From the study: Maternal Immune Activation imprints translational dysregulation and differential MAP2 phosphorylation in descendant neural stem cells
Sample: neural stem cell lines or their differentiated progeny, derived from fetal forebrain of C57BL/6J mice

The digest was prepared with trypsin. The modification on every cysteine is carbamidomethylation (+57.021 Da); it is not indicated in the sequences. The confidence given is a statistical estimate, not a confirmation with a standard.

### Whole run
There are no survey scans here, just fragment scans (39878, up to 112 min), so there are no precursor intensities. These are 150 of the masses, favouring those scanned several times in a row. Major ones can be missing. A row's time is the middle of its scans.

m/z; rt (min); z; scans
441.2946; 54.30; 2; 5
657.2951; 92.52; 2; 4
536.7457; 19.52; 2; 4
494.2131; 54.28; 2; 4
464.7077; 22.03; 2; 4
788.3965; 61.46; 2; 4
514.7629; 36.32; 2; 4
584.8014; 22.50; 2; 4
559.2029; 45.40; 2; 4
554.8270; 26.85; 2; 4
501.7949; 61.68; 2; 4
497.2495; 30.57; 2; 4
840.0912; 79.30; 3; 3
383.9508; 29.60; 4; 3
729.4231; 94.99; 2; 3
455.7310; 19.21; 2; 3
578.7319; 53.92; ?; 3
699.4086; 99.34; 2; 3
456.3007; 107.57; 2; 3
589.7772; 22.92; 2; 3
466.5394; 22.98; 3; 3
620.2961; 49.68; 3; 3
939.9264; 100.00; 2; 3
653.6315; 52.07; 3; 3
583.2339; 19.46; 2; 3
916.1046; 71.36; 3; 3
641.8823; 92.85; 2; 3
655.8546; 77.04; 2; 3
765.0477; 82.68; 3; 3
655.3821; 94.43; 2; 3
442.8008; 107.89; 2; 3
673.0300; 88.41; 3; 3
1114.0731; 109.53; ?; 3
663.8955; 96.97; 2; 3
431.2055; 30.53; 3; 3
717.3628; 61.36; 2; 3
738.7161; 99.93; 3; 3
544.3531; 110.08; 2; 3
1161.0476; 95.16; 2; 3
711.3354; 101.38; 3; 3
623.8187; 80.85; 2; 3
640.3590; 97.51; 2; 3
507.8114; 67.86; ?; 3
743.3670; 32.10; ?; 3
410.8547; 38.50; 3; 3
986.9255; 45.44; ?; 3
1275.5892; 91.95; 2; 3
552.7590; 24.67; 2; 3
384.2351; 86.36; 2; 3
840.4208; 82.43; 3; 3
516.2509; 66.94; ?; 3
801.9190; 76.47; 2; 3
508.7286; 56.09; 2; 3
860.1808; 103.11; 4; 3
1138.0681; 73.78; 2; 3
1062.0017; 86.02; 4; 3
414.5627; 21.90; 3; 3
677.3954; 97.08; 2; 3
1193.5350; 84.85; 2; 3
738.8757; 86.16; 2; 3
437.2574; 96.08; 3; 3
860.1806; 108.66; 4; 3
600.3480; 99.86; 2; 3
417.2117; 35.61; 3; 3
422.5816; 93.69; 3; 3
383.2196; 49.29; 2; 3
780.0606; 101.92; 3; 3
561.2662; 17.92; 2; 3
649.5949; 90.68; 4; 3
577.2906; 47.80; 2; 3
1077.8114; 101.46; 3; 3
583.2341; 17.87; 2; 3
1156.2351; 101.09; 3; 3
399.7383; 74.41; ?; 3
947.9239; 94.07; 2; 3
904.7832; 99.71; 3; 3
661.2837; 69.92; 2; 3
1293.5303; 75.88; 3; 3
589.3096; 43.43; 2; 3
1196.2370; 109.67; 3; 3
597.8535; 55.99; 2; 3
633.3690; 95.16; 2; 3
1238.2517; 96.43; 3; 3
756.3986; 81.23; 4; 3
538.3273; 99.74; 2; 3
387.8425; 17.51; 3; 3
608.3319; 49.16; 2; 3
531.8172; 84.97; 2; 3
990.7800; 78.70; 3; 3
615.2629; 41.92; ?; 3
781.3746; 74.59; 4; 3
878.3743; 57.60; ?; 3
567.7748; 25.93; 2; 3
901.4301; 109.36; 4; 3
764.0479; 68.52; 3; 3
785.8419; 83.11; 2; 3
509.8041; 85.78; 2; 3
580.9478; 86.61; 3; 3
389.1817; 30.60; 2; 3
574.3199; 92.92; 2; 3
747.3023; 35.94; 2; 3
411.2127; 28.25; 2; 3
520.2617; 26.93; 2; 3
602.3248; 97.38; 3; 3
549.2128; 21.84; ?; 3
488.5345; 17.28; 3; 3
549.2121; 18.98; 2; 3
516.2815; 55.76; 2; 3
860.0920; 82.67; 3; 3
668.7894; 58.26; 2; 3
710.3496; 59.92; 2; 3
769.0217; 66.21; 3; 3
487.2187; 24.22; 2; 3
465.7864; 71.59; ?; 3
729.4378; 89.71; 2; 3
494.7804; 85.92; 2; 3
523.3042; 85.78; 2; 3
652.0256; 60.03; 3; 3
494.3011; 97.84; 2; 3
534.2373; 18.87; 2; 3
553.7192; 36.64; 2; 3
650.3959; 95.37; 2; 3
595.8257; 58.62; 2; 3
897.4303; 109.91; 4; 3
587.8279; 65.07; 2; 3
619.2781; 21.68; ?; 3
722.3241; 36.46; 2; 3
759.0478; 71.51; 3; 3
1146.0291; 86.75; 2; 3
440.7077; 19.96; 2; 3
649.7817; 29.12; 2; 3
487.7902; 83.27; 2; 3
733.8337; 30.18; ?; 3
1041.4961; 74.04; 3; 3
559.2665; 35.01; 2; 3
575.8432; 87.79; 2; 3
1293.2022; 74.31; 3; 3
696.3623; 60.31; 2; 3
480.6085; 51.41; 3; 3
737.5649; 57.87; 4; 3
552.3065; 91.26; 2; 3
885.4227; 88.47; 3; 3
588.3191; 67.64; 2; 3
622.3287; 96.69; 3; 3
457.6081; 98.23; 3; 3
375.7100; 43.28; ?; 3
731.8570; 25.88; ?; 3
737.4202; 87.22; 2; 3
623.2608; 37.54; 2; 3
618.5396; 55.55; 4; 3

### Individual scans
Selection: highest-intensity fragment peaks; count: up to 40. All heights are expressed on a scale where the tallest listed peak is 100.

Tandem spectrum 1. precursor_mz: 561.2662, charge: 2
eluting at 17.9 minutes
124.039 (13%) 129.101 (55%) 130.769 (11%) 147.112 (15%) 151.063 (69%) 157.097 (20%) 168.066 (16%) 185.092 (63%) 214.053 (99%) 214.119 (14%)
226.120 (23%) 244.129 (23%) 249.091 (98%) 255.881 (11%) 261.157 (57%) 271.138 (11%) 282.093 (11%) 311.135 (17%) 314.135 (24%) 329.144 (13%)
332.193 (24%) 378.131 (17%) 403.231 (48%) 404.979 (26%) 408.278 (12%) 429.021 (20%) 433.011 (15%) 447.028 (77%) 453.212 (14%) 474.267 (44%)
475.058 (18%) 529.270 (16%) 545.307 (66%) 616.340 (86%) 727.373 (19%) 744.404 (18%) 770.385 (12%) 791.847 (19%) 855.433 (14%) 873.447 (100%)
Peptide: TM(+15.99)EQAAAAANK
Posterior probability: 99%
Ion assignments: 147.112 -> y(1) | 261.157 -> y(2) | 332.193 -> y(3) | 403.231 -> y(4) | 474.267 -> y(5) | 545.307 -> y(6) | 616.340 -> y(7) | 744.404 -> y(8) | 873.447 -> y(9) | 249.091 -> b(2) | 378.131 -> b(3) | 129.101 -> y(1)-H2O | 244.129 -> y(2)-NH3 | 727.373 -> y(8)-NH3 | 855.433 -> y(9)-H2O | 185.092 -> b(2)-CH4SO | 314.135 -> b(3)-CH4SO | 529.270 -> parent-CH4SO++ | 214.119 -> internal AAA | 271.138 -> internal QAA | 311.135 -> internal EQA-H2O | 329.144 -> internal EQA

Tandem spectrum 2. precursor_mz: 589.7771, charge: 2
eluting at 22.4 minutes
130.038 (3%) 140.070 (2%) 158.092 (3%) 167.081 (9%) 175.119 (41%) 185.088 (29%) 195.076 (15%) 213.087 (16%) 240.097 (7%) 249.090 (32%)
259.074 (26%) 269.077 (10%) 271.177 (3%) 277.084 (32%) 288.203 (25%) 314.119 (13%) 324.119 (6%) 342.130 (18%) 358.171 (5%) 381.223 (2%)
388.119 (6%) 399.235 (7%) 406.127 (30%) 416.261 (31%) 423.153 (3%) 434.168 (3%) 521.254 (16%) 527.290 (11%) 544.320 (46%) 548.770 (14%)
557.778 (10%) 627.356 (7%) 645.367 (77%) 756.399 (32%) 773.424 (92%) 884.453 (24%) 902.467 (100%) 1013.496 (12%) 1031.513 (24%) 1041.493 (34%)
Peptide: M(+15.99)EEQTQQIR
Posterior probability: 99%
Ion assignments: 175.119 -> y(1) | 288.203 -> y(2) | 416.261 -> y(3) | 544.320 -> y(4) | 645.367 -> y(5) | 773.424 -> y(6) | 902.467 -> y(7) | 1031.513 -> y(8) | 277.084 -> b(2) | 406.127 -> b(3) | 158.092 -> y(1)-NH3 | 271.177 -> y(2)-NH3 | 399.235 -> y(3)-NH3 | 527.290 -> y(4)-NH3 | 627.356 -> y(5)-H2O | 756.399 -> y(6)-NH3 | 884.453 -> y(7)-H2O | 1013.496 -> y(8)-H2O | 213.087 -> b(2)-CH4SO | 259.074 -> b(2)-H2O | 342.130 -> b(3)-CH4SO | 388.119 -> b(3)-H2O | 249.090 -> a(2) | 557.778 -> parent-CH4SO++ | 358.171 -> internal QTQ

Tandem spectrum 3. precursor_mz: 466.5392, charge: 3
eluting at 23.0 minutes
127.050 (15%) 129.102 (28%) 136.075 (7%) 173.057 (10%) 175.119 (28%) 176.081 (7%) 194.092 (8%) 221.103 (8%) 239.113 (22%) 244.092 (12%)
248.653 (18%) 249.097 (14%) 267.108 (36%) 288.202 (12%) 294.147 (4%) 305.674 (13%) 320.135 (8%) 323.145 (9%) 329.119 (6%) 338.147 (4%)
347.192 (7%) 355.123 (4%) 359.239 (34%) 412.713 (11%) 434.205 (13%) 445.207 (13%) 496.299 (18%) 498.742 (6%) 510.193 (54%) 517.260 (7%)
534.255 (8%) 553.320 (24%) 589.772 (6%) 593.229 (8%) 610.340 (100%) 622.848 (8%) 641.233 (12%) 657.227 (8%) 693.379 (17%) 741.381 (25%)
Peptide: HEAGDM(+15.99)MGGHAIR
Posterior probability: 98%
Ion assignments: 175.119 -> y(1) | 288.202 -> y(2) | 359.239 -> y(3) | 496.299 -> y(4) | 248.653 -> y(4)++ | 553.320 -> y(5) | 610.340 -> y(6) | 305.674 -> y(6)++ | 741.381 -> y(7) | 267.108 -> b(2) | 338.147 -> b(3) | 510.193 -> b(5) | 657.227 -> b(6) | 329.119 -> b(6)++ | 249.097 -> b(2)-H2O | 320.135 -> b(3)-H2O | 593.229 -> b(6)-CH4SO | 239.113 -> a(2) | 445.207 -> parent-CH4SO+++ | 173.057 -> internal GD | 244.092 -> internal AGD | 323.145 -> internal GGHA

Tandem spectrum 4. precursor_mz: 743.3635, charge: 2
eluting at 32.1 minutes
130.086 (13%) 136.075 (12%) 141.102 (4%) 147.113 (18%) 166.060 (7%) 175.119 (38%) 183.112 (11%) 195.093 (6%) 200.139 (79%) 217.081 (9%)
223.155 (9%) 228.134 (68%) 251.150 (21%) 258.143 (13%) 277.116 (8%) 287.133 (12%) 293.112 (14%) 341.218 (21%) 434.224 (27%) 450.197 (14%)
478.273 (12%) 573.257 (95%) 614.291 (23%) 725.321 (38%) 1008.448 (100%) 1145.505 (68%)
Peptide: NIIHGSDSVESAEK
Posterior probability: 90%
Ion assignments: 147.113 -> y(1) | 434.224 -> y(4) | 1008.448 -> y(10) | 1145.505 -> y(11) | 573.257 -> y(11)++ | 228.134 -> b(2) | 341.218 -> b(3) | 478.273 -> b(4) | 130.086 -> y(1)-NH3 | 258.143 -> y(2)-H2O | 200.139 -> a(2) | 217.081 -> internal ES | 223.155 -> internal IH-CO | 251.150 -> internal IH

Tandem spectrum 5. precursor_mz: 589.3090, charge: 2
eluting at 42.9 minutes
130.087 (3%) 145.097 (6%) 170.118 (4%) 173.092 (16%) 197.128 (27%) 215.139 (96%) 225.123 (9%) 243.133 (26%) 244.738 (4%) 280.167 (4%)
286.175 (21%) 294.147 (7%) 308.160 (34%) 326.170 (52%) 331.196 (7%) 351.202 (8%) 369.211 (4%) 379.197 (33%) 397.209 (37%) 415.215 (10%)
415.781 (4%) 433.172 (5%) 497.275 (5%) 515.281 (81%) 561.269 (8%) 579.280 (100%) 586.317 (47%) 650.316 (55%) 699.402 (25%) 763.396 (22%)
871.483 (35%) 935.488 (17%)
Peptide: EITALAPSTM(+15.99)K
Posterior probability: 99%
Ion assignments: 294.147 -> y(2) | 579.280 -> y(5) | 650.316 -> y(6) | 763.396 -> y(7) | 935.488 -> y(9) | 243.133 -> b(2) | 415.215 -> b(4) | 130.087 -> y(1)-NH3 | 331.196 -> y(3)-CH4SO | 515.281 -> y(5)-CH4SO | 561.269 -> y(5)-H2O | 586.317 -> y(6)-CH4SO | 699.402 -> y(7)-CH4SO | 871.483 -> y(9)-CH4SO | 225.123 -> b(2)-H2O | 326.170 -> b(3)-H2O | 397.209 -> b(4)-H2O | 215.139 -> a(2) | 145.097 -> internal TA-CO | 173.092 -> internal TA | 286.175 -> internal ITA | 369.211 -> internal LAPS | 433.172 -> internal PSTM(+15.99)

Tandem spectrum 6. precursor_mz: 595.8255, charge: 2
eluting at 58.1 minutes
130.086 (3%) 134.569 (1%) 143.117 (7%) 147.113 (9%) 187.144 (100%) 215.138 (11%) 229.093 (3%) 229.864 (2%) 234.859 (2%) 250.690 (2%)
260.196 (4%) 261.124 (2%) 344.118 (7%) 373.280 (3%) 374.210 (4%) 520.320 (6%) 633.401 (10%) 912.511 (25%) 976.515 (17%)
Peptide: TLNNDIM(+15.99)LIK
Posterior probability: 90%
Competing matches: TLNNDIM(+15.99)LLK (10%)
Ion assignments (top candidate): 147.113 -> y(1) | 260.196 -> y(2) | 373.280 -> y(3) | 520.320 -> y(4) | 633.401 -> y(5) | 976.515 -> y(8) | 215.138 -> b(2) | 130.086 -> y(1)-NH3 | 912.511 -> y(8)-CH4SO | 187.144 -> a(2) | 229.093 -> internal NN | 261.124 -> internal IM(+15.99) | 344.118 -> internal NND | 374.210 -> internal IM(+15.99)L

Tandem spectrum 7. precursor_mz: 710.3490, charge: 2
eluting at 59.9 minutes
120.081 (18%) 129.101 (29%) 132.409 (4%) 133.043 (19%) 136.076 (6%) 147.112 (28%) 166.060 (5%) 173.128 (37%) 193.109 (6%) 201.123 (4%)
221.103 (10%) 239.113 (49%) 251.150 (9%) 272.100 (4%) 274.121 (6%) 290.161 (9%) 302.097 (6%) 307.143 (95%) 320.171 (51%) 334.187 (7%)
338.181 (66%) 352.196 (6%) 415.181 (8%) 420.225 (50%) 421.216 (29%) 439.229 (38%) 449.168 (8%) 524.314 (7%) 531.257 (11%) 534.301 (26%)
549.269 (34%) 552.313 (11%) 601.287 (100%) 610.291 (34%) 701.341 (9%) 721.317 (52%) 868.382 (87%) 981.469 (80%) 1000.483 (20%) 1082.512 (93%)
Peptide: SLHTLFGDELCK
Posterior probability: 99%
Ion assignments: 147.112 -> y(1) | 307.143 -> y(2) | 420.225 -> y(3) | 549.269 -> y(4) | 721.317 -> y(6) | 868.382 -> y(7) | 981.469 -> y(8) | 1082.512 -> y(9) | 610.291 -> y(10)++ | 201.123 -> b(2) | 338.181 -> b(3) | 439.229 -> b(4) | 552.313 -> b(5) | 129.101 -> y(1)-H2O | 531.257 -> y(4)-H2O | 601.287 -> y(10)-H2O++ | 320.171 -> b(3)-H2O | 421.216 -> b(4)-H2O | 534.301 -> b(5)-H2O | 173.128 -> a(2) | 524.314 -> a(5) | 701.341 -> parent-H2O++ | 221.103 -> internal HT-H2O | 239.113 -> internal HT | 251.150 -> internal LH | 274.121 -> internal LC | 302.097 -> internal GDE | 334.187 -> internal LHT-H2O | 352.196 -> internal LHT | 415.181 -> internal GDEL | 449.168 -> internal FGDE | 120.081 -> F immonium | 133.043 -> C(cam) immonium

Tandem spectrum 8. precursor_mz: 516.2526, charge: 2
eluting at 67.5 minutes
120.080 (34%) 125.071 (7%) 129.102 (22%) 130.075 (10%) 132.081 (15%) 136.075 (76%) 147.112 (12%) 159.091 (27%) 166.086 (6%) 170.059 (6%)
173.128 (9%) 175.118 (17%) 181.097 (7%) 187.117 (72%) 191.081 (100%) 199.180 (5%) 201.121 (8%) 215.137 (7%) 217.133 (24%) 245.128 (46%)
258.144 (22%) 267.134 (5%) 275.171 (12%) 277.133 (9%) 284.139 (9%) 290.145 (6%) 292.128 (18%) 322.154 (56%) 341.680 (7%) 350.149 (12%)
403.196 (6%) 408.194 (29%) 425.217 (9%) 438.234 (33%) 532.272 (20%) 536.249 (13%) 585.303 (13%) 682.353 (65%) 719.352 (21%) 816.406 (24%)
Peptide: YWPFYQK
Posterior probability: 99%
Ion assignments: 147.112 -> y(1) | 275.171 -> y(2) | 438.234 -> y(3) | 585.303 -> y(4) | 682.353 -> y(5) | 341.680 -> y(5)++ | 350.149 -> b(2) | 129.102 -> y(1)-H2O | 258.144 -> y(2)-NH3 | 322.154 -> a(2) | 217.133 -> internal PF-CO | 245.128 -> internal PF | 284.139 -> internal WP | 292.128 -> internal YQ | 408.194 -> internal PFY | 536.249 -> internal PFYQ | 120.080 -> F immonium | 136.075 -> Y immonium | 159.091 -> W immonium

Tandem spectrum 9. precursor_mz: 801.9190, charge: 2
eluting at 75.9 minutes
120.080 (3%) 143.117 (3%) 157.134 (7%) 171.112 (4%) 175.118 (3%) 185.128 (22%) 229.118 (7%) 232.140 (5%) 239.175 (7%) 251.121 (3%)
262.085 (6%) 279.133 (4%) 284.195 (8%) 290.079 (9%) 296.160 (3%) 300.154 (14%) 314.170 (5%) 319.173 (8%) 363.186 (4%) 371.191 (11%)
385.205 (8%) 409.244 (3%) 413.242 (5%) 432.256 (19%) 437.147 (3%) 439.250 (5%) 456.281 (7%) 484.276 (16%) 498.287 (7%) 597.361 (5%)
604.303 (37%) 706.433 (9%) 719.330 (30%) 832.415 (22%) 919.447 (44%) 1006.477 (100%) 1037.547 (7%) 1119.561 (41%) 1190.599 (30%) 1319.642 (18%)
Peptide: LAVEALSSLDGDLSGR
Posterior probability: 99%
Ion assignments: 175.118 -> y(1) | 232.140 -> y(2) | 319.173 -> y(3) | 432.256 -> y(4) | 604.303 -> y(6) | 719.330 -> y(7) | 832.415 -> y(8) | 919.447 -> y(9) | 1006.477 -> y(10) | 1119.561 -> y(11) | 1190.599 -> y(12) | 1319.642 -> y(13) | 185.128 -> b(2) | 284.195 -> b(3) | 413.242 -> b(4) | 484.276 -> b(5) | 597.361 -> b(6) | 157.134 -> a(2) | 456.281 -> a(5) | 143.117 -> internal AV-CO | 171.112 -> internal AV | 229.118 -> internal VE | 296.160 -> internal EAL-H2O | 300.154 -> internal AVE | 314.170 -> internal EAL | 371.191 -> internal AVEA

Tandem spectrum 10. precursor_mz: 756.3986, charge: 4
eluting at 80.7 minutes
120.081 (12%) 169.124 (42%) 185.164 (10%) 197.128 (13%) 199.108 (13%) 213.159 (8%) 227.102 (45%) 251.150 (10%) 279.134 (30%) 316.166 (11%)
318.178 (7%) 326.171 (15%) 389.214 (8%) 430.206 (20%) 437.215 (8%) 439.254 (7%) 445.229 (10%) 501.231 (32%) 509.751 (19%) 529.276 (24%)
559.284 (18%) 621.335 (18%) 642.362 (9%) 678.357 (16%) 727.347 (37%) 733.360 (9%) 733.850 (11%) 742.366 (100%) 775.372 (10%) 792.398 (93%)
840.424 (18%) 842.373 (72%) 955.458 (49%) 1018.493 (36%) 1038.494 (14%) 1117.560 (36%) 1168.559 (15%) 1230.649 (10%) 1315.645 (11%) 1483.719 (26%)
Peptide: HIADLAGNPEVILPVPAFNVIN(+0.98)GGSHAGNK
Posterior probability: 99%
Ion assignments: 318.178 -> y(3) | 389.214 -> y(4) | 727.347 -> y(8) | 842.373 -> y(9) | 955.458 -> y(10) | 1168.559 -> y(12) | 1315.645 -> y(13) | 1483.719 -> y(15) | 742.366 -> y(15)++ | 840.424 -> y(17)++ | 251.150 -> b(2) | 437.215 -> b(4) | 621.335 -> b(6) | 678.357 -> b(7) | 792.398 -> b(8) | 445.229 -> b(9)++ | 1018.493 -> b(10) | 509.751 -> b(10)++ | 1117.560 -> b(11) | 559.284 -> b(11)++ | 1230.649 -> b(12) | 733.360 -> y(15)-H2O++ | 733.850 -> y(15)-NH3++ | 775.372 -> b(8)-NH3 | 185.164 -> internal VI-CO | 197.128 -> internal PV | 199.108 -> internal PE-CO | 213.159 -> internal VI | 227.102 -> internal PE | 316.166 -> internal PAF | 326.171 -> internal PEV | 430.206 -> internal PAFN | 439.254 -> internal PEVI | 529.276 -> internal PAFNV | 642.362 -> internal PAFNVI | 120.081 -> F immonium

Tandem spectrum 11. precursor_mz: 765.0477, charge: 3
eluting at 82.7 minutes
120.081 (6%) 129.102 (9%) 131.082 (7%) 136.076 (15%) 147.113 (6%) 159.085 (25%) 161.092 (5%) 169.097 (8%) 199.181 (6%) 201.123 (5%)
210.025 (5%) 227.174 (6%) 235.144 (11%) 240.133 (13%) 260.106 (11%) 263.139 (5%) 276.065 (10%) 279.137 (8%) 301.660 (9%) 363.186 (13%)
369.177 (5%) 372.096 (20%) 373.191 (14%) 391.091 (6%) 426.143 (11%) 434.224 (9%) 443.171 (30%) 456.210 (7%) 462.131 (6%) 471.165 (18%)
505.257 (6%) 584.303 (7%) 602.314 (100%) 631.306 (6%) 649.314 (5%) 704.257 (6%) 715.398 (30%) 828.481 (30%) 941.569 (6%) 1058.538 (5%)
Peptide: VYEGSILEADCDILIPAASEK
Posterior probability: 99%
Ion assignments: 147.113 -> y(1) | 363.186 -> y(3) | 434.224 -> y(4) | 505.257 -> y(5) | 602.314 -> y(6) | 301.660 -> y(6)++ | 715.398 -> y(7) | 828.481 -> y(8) | 941.569 -> y(9) | 263.139 -> b(2) | 649.314 -> b(6) | 129.102 -> y(1)-H2O | 584.303 -> y(6)-H2O | 631.306 -> b(6)-H2O | 235.144 -> a(2) | 169.097 -> internal PA | 199.181 -> internal IL-CO | 201.123 -> internal SI | 227.174 -> internal IL | 240.133 -> internal PAA | 276.065 -> internal DC | 391.091 -> internal DCD | 456.210 -> internal PAASE | 462.131 -> internal ADCD | 136.076 -> Y immonium

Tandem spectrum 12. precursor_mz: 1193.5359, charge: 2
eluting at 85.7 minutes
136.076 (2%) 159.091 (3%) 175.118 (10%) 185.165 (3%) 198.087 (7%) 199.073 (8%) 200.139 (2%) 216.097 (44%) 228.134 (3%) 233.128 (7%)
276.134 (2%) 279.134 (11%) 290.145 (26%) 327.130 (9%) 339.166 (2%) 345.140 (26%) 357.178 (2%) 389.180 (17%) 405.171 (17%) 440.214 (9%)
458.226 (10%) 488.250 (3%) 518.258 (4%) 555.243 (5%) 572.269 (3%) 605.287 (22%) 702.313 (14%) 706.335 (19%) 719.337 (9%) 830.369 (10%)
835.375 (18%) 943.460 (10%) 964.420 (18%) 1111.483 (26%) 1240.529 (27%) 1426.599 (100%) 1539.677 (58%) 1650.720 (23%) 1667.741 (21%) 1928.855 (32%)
Peptide: NTEINFQLGEEFEETSIDDR
Posterior probability: 99%
Ion assignments: 175.118 -> y(1) | 290.145 -> y(2) | 405.171 -> y(3) | 518.258 -> y(4) | 605.287 -> y(5) | 706.335 -> y(6) | 835.375 -> y(7) | 964.420 -> y(8) | 1111.483 -> y(9) | 1240.529 -> y(10) | 1426.599 -> y(12) | 1539.677 -> y(13) | 1667.741 -> y(14) | 1928.855 -> y(16) | 216.097 -> b(2) | 345.140 -> b(3) | 458.226 -> b(4) | 572.269 -> b(5) | 719.337 -> b(6) | 1650.720 -> y(14)-NH3 | 198.087 -> b(2)-H2O | 199.073 -> b(2)-NH3 | 327.130 -> b(3)-H2O | 440.214 -> b(4)-H2O | 555.243 -> b(5)-NH3 | 702.313 -> b(6)-NH3 | 830.369 -> b(7)-NH3 | 943.460 -> b(8)-NH3 | 200.139 -> internal IN-CO | 228.134 -> internal IN | 276.134 -> internal FQ | 339.166 -> internal EIN-H2O | 357.178 -> internal EIN

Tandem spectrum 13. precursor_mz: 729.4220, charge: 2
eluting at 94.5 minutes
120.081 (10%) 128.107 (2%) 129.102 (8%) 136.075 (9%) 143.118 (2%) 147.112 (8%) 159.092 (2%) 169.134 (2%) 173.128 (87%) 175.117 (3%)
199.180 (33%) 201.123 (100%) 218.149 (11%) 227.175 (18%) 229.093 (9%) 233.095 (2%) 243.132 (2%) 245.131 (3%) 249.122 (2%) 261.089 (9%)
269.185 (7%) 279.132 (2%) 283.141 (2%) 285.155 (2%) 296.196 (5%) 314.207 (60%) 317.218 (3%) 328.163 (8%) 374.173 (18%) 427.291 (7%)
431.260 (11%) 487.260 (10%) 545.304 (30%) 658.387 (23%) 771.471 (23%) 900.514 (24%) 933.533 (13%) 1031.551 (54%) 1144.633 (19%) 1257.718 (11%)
Peptide: TVLIMELINNVAK
Posterior probability: 99%
Ion assignments: 147.112 -> y(1) | 218.149 -> y(2) | 317.218 -> y(3) | 431.260 -> y(4) | 545.304 -> y(5) | 658.387 -> y(6) | 771.471 -> y(7) | 900.514 -> y(8) | 1031.551 -> y(9) | 1144.633 -> y(10) | 1257.718 -> y(11) | 201.123 -> b(2) | 314.207 -> b(3) | 427.291 -> b(4) | 129.102 -> y(1)-H2O | 296.196 -> b(3)-H2O | 173.128 -> a(2) | 199.180 -> internal LI-CO | 227.175 -> internal LI | 229.093 -> internal NN | 233.095 -> internal ME-CO | 243.132 -> internal EL | 245.131 -> internal IM | 261.089 -> internal ME | 285.155 -> internal NVA | 328.163 -> internal NNV | 374.173 -> internal IME | 487.260 -> internal LIME

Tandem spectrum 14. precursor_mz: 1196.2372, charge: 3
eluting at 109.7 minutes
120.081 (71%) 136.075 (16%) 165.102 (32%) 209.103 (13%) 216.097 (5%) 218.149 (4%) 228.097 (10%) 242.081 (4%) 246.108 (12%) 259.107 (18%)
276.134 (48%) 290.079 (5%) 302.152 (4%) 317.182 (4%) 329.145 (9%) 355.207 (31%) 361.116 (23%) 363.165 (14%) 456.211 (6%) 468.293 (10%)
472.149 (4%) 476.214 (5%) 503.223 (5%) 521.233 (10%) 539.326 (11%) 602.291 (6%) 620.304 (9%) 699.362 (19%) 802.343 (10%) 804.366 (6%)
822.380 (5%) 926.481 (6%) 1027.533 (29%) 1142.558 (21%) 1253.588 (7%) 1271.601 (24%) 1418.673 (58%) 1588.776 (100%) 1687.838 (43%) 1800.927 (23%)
Peptide: FQSSAVMALQEACEAYLVGLFEDTNLCAIHAK
Posterior probability: 99%
Ion assignments: 218.149 -> y(2) | 355.207 -> y(3) | 468.293 -> y(4) | 539.326 -> y(5) | 699.362 -> y(6) | 926.481 -> y(8) | 1027.533 -> y(9) | 1142.558 -> y(10) | 1271.601 -> y(11) | 1418.673 -> y(12) | 1588.776 -> y(14) | 1687.838 -> y(15) | 1800.927 -> y(16) | 276.134 -> b(2) | 363.165 -> b(3) | 521.233 -> b(5) | 620.304 -> b(6) | 822.380 -> b(8) | 1253.588 -> y(11)-H2O | 259.107 -> b(2)-NH3 | 503.223 -> b(5)-H2O | 602.291 -> b(6)-H2O | 804.366 -> b(8)-H2O | 209.103 -> internal HA | 216.097 -> internal QS | 228.097 -> internal SSA-H2O | 246.108 -> internal SSA | 290.079 -> internal CE | 302.152 -> internal AVM | 329.145 -> internal QEA | 361.116 -> internal EAC | 120.081 -> F immonium | 136.075 -> Y immonium

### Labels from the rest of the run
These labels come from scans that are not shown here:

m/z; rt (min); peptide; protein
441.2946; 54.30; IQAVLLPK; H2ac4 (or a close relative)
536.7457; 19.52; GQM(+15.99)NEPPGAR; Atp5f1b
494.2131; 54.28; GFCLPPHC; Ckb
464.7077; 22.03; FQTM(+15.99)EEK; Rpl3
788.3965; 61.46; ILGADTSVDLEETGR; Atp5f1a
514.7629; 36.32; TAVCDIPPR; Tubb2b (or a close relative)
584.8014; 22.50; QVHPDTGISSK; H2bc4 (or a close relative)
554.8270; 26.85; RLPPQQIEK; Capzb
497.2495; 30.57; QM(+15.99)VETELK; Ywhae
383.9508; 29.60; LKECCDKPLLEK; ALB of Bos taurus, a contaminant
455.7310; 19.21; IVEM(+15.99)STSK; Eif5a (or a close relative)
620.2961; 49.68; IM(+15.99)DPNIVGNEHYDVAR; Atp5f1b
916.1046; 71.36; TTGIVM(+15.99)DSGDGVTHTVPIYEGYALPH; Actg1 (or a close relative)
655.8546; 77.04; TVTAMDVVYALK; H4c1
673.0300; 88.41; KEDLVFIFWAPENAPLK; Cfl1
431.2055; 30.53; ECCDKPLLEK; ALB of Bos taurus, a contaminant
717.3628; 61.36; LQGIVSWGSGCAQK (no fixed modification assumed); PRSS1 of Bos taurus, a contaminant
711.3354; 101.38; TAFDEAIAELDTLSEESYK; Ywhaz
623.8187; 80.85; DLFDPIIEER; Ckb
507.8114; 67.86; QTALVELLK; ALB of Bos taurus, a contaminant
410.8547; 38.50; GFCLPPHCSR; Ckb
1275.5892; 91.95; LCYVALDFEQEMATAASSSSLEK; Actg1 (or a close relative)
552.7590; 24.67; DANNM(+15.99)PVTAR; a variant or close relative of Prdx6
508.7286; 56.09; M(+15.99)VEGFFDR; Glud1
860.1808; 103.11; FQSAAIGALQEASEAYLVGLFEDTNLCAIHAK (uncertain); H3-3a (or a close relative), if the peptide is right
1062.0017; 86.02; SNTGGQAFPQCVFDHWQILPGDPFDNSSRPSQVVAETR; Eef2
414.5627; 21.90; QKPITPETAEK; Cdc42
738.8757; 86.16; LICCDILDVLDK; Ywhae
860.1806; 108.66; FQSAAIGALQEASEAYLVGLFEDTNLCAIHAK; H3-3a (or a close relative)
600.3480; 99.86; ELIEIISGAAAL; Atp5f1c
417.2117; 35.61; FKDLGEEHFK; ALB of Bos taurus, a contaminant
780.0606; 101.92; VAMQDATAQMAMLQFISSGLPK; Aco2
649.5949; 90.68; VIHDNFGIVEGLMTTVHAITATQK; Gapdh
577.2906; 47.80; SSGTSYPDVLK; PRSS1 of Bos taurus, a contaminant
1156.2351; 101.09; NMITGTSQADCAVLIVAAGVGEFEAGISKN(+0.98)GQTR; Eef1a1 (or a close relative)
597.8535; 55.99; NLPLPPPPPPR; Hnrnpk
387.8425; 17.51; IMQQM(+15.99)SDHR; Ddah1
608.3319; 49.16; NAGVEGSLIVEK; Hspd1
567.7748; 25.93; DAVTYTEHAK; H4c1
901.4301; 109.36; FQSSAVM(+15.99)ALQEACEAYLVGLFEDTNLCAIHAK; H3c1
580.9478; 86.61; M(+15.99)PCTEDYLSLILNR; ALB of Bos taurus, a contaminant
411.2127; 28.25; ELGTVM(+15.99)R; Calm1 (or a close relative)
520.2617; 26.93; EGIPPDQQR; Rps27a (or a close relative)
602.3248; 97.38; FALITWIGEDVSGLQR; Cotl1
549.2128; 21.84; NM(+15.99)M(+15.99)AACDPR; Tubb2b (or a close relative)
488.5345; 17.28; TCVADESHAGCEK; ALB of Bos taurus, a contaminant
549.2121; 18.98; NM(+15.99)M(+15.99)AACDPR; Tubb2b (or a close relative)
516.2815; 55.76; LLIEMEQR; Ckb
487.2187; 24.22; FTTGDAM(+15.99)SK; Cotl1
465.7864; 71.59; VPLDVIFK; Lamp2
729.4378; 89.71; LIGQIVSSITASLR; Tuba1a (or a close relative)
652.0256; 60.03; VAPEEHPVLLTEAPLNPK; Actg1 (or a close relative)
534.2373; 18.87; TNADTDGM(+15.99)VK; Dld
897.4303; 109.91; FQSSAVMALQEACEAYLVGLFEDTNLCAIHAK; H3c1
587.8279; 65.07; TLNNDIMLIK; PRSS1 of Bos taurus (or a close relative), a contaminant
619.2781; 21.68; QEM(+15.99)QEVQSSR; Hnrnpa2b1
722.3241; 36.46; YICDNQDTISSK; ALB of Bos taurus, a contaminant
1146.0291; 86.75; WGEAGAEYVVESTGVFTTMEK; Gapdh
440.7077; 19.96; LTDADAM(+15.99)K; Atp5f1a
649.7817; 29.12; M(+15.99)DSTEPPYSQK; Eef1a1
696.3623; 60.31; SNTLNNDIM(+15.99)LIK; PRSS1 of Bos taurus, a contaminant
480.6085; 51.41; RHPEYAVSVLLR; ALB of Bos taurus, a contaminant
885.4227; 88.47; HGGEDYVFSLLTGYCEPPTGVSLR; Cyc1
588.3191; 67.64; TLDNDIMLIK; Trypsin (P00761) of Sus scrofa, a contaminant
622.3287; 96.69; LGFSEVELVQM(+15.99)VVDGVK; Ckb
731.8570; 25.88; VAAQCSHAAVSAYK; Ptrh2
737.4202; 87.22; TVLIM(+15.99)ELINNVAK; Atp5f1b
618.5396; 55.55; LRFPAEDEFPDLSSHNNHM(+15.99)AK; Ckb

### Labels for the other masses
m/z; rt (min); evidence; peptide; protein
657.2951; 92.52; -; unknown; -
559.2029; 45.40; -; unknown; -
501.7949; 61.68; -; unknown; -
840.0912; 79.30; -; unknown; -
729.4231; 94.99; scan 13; TVLIMELINNVAK; Atp5f1b
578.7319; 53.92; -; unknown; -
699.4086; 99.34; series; probably a PEG-type polymer or detergent, one of a series 44.026 Da apart in neutral mass; -
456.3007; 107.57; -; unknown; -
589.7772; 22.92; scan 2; M(+15.99)EEQTQQIR; Apoe
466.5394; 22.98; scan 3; HEAGDM(+15.99)MGGHAIR; Ctsb
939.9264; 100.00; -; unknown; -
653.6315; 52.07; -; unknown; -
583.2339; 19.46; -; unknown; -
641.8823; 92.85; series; probably a PEG-type polymer or detergent, one of a series 44.026 Da apart in neutral mass; -
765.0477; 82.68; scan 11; VYEGSILEADCDILIPAASEK; Glud1
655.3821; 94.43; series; probably a PEG-type polymer or detergent, one of a series 44.026 Da apart in neutral mass; -
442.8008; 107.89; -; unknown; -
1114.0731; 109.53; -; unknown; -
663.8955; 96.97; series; probably a PEG-type polymer or detergent, one of a series 44.026 Da apart in neutral mass; -
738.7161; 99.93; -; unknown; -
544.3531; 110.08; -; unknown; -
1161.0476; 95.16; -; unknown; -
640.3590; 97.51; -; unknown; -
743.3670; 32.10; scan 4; NIIHGSDSVESAEK; Nme2
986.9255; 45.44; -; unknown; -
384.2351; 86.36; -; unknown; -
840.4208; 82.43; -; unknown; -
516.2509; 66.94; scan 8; YWPFYQK; Gatm
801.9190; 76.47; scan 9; LAVEALSSLDGDLSGR; Ckb
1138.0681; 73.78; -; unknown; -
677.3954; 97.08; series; probably a PEG-type polymer or detergent, one of a series 44.026 Da apart in neutral mass; -
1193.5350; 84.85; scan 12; NTEINFQLGEEFEETSIDDR; Fabp7
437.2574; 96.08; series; probably a PEG-type polymer or detergent, one of a series 44.026 Da apart in neutral mass; -
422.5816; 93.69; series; probably a PEG-type polymer or detergent, one of a series 44.026 Da apart in neutral mass; -
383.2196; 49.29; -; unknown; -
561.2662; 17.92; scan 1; TM(+15.99)EQAAAAANK; Snrpb2
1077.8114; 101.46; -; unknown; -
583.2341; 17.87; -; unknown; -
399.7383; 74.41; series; probably a PEG-type polymer or detergent, one of a series 44.026 Da apart in neutral mass; -
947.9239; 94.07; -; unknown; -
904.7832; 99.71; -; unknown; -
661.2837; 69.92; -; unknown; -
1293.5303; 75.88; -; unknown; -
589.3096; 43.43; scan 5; EITALAPSTM(+15.99)K; Actg1 (or a close relative)
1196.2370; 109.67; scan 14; FQSSAVMALQEACEAYLVGLFEDTNLCAIHAK; H3c1
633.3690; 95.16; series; probably a PEG-type polymer or detergent, one of a series 44.026 Da apart in neutral mass; -
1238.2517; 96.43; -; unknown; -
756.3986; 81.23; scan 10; HIADLAGNPEVILPVPAFNVIN(+0.98)GGSHAGNK; Eno1
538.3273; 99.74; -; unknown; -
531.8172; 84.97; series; probably a PEG-type polymer or detergent, one of a series 44.026 Da apart in neutral mass; -
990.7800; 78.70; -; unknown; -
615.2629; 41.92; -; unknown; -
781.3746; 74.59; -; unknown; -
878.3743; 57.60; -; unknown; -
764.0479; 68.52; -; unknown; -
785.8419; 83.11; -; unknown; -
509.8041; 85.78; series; probably a PEG-type polymer or detergent, one of a series 44.026 Da apart in neutral mass; -
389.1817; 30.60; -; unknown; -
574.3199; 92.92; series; probably a PEG-type polymer or detergent, one of a series 44.026 Da apart in neutral mass; -
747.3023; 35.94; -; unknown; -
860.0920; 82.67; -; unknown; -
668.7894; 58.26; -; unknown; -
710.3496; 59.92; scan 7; SLHTLFGDELCK; ALB of Bos taurus, a contaminant
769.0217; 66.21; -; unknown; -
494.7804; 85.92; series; probably a PEG-type polymer or detergent, one of a series 44.026 Da apart in neutral mass; -
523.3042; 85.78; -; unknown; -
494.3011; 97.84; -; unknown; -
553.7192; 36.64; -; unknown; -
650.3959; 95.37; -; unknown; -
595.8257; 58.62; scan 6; TLNNDIM(+15.99)LIK; PRSS1 of Bos taurus (or a close relative), a contaminant
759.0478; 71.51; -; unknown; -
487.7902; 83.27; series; probably a PEG-type polymer or detergent, one of a series 44.026 Da apart in neutral mass; -
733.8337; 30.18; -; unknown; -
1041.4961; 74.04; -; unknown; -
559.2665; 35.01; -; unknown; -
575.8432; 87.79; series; probably a PEG-type polymer or detergent, one of a series 44.026 Da apart in neutral mass; -
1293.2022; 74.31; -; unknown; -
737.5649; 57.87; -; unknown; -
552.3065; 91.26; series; probably a PEG-type polymer or detergent, one of a series 44.026 Da apart in neutral mass; -
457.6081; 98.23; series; probably a PEG-type polymer or detergent, one of a series 44.026 Da apart in neutral mass; -
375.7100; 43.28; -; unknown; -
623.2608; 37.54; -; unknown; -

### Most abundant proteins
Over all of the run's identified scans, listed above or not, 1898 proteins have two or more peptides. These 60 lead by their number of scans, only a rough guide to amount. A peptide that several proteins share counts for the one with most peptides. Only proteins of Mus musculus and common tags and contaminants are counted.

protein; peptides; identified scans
Albumin (ALB, P02769, Bos taurus), a common contaminant; 87; 389
Serine protease 1 (PRSS1, P00760, Bos taurus), a common contaminant; 44; 275
Creatine kinase B-type (Ckb, Q04447); 27; 230
Actin, cytoplasmic 2 (Actg1, P63260); 46; 217
ATP synthase F(1) complex catalytic subunit beta, mitochondrial (Atp5f1b, P56480); 46; 137
Tubulin beta-2B chain (Tubb2b, Q9CWF2); 34; 132
Histone H2B type 1-C/E/G (H2bc4, Q6ZWY9) (or a close relative); 13; 107
Tubulin alpha-1A chain (Tuba1a, P68369) (or a close relative); 35; 88
ATP synthase F(1) complex subunit alpha, mitochondrial (Atp5f1a, Q03265); 33; 88
Spectrin alpha chain, non-erythrocytic 1 (Sptan1, P16546); 72; 85
Histone H4 (H4c1, P62806); 15; 80
Fatty acid-binding protein, brain (Fabp7, P51880); 11; 78
Myosin-9 (Myh9, Q8VDD5); 55; 77
60 kDa heat shock protein, mitochondrial (Hspd1, P63038); 35; 77
Vimentin (Vim, P20152); 40; 74
Histone H2A type 1-B (H2ac4, C0HKE1) (or a close relative); 14; 73
Fatty acid synthase (Fasn, P19096); 61; 66
Aconitate hydratase, mitochondrial (Aco2, Q99KI0); 38; 66
Glutamate dehydrogenase 1, mitochondrial (Glud1, P26443); 37; 66
Elongation factor 1-alpha 1 (Eef1a1, P10126); 26; 65
Glyceraldehyde-3-phosphate dehydrogenase (Gapdh, P16858); 27; 64
Histone H3.2 (H3c2, P84228); 16; 64
Clathrin heavy chain 1 (Cltc, Q68FD5); 52; 63
Heat shock protein HSP 90-beta (Hsp90ab1, P11499); 36; 63
14-3-3 protein epsilon (Ywhae, P62259); 17; 60
Spectrin beta chain, non-erythrocytic 1 (Sptbn1, Q62261); 49; 58
Stress-70 protein, mitochondrial (Hspa9, P38647); 34; 55
Cytosolic 10-formyltetrahydrofolate dehydrogenase (Aldh1l1, Q8R0Y6); 42; 52
Trifunctional enzyme subunit alpha, mitochondrial (Hadha, Q8BMS1); 27; 51
Glycogen phosphorylase, brain form (Pygb, Q8CI94); 39; 49
Transketolase (Tkt, P40142); 33; 49
Heat shock cognate 71 kDa protein (Hspa8, P63017); 25; 48
Fructose-bisphosphate aldolase C (Aldoc, P05063); 23; 48
Alpha-enolase (Eno1, P17182); 21; 48
Prolow-density lipoprotein receptor-related protein 1 (Lrp1, Q91ZX7); 40; 47
Elongation factor 2 (Eef2, P58252); 31; 47
Prosaposin (Psap, Q61207); 21; 47
Pyruvate kinase PKM (Pkm, P52480); 29; 43
Transitional endoplasmic reticulum ATPase (Vcp, Q01853); 32; 41
Ubiquitin-like modifier-activating enzyme 1 (Uba1, Q02053); 32; 40
Peroxiredoxin-6 (Prdx6, O08709); 18; 40
14-3-3 protein zeta/delta (Ywhaz, P63101); 13; 40
Moesin (Msn, P26041); 25; 37
Succinate dehydrogenase [ubiquinone] flavoprotein subunit, mitochondrial (Sdha, Q8K2B3); 24; 37
Glutamine synthetase (Glul, P15105); 23; 37
MICOS complex subunit Mic60 (Immt, Q8CAQ8); 28; 36
Glycerol-3-phosphate dehydrogenase, mitochondrial (Gpd2, Q64521); 27; 36
Lamin-B1 (Lmnb1, P14733); 26; 36
Heterogeneous nuclear ribonucleoprotein K (Hnrnpk, P61979); 20; 36
Heterogeneous nuclear ribonucleoprotein A3 (Hnrnpa3, Q8BG05); 18; 36
Cytoplasmic dynein 1 heavy chain 1 (Dync1h1, Q9JHU4); 32; 35
Filamin-A (Flna, Q8BTM8); 32; 35
Heterogeneous nuclear ribonucleoprotein U (Hnrnpu, Q8VEK3); 24; 34
Glial fibrillary acidic protein (Gfap, P03995); 24; 34
Leucine-rich PPR motif-containing protein, mitochondrial (Lrpprc, Q6PB66); 30; 33
Splicing factor, proline- and glutamine-rich (Sfpq, Q8VIJ6); 22; 33
Heterogeneous nuclear ribonucleoproteins A2/B1 (Hnrnpa2b1, O88569); 13; 33
Heterogeneous nuclear ribonucleoprotein M (Hnrnpm, Q9D0E1); 24; 32
Ornithine aminotransferase, mitochondrial (Oat, P29758); 20; 32
Heterogeneous nuclear ribonucleoprotein A1 (Hnrnpa1, P49312); 20; 32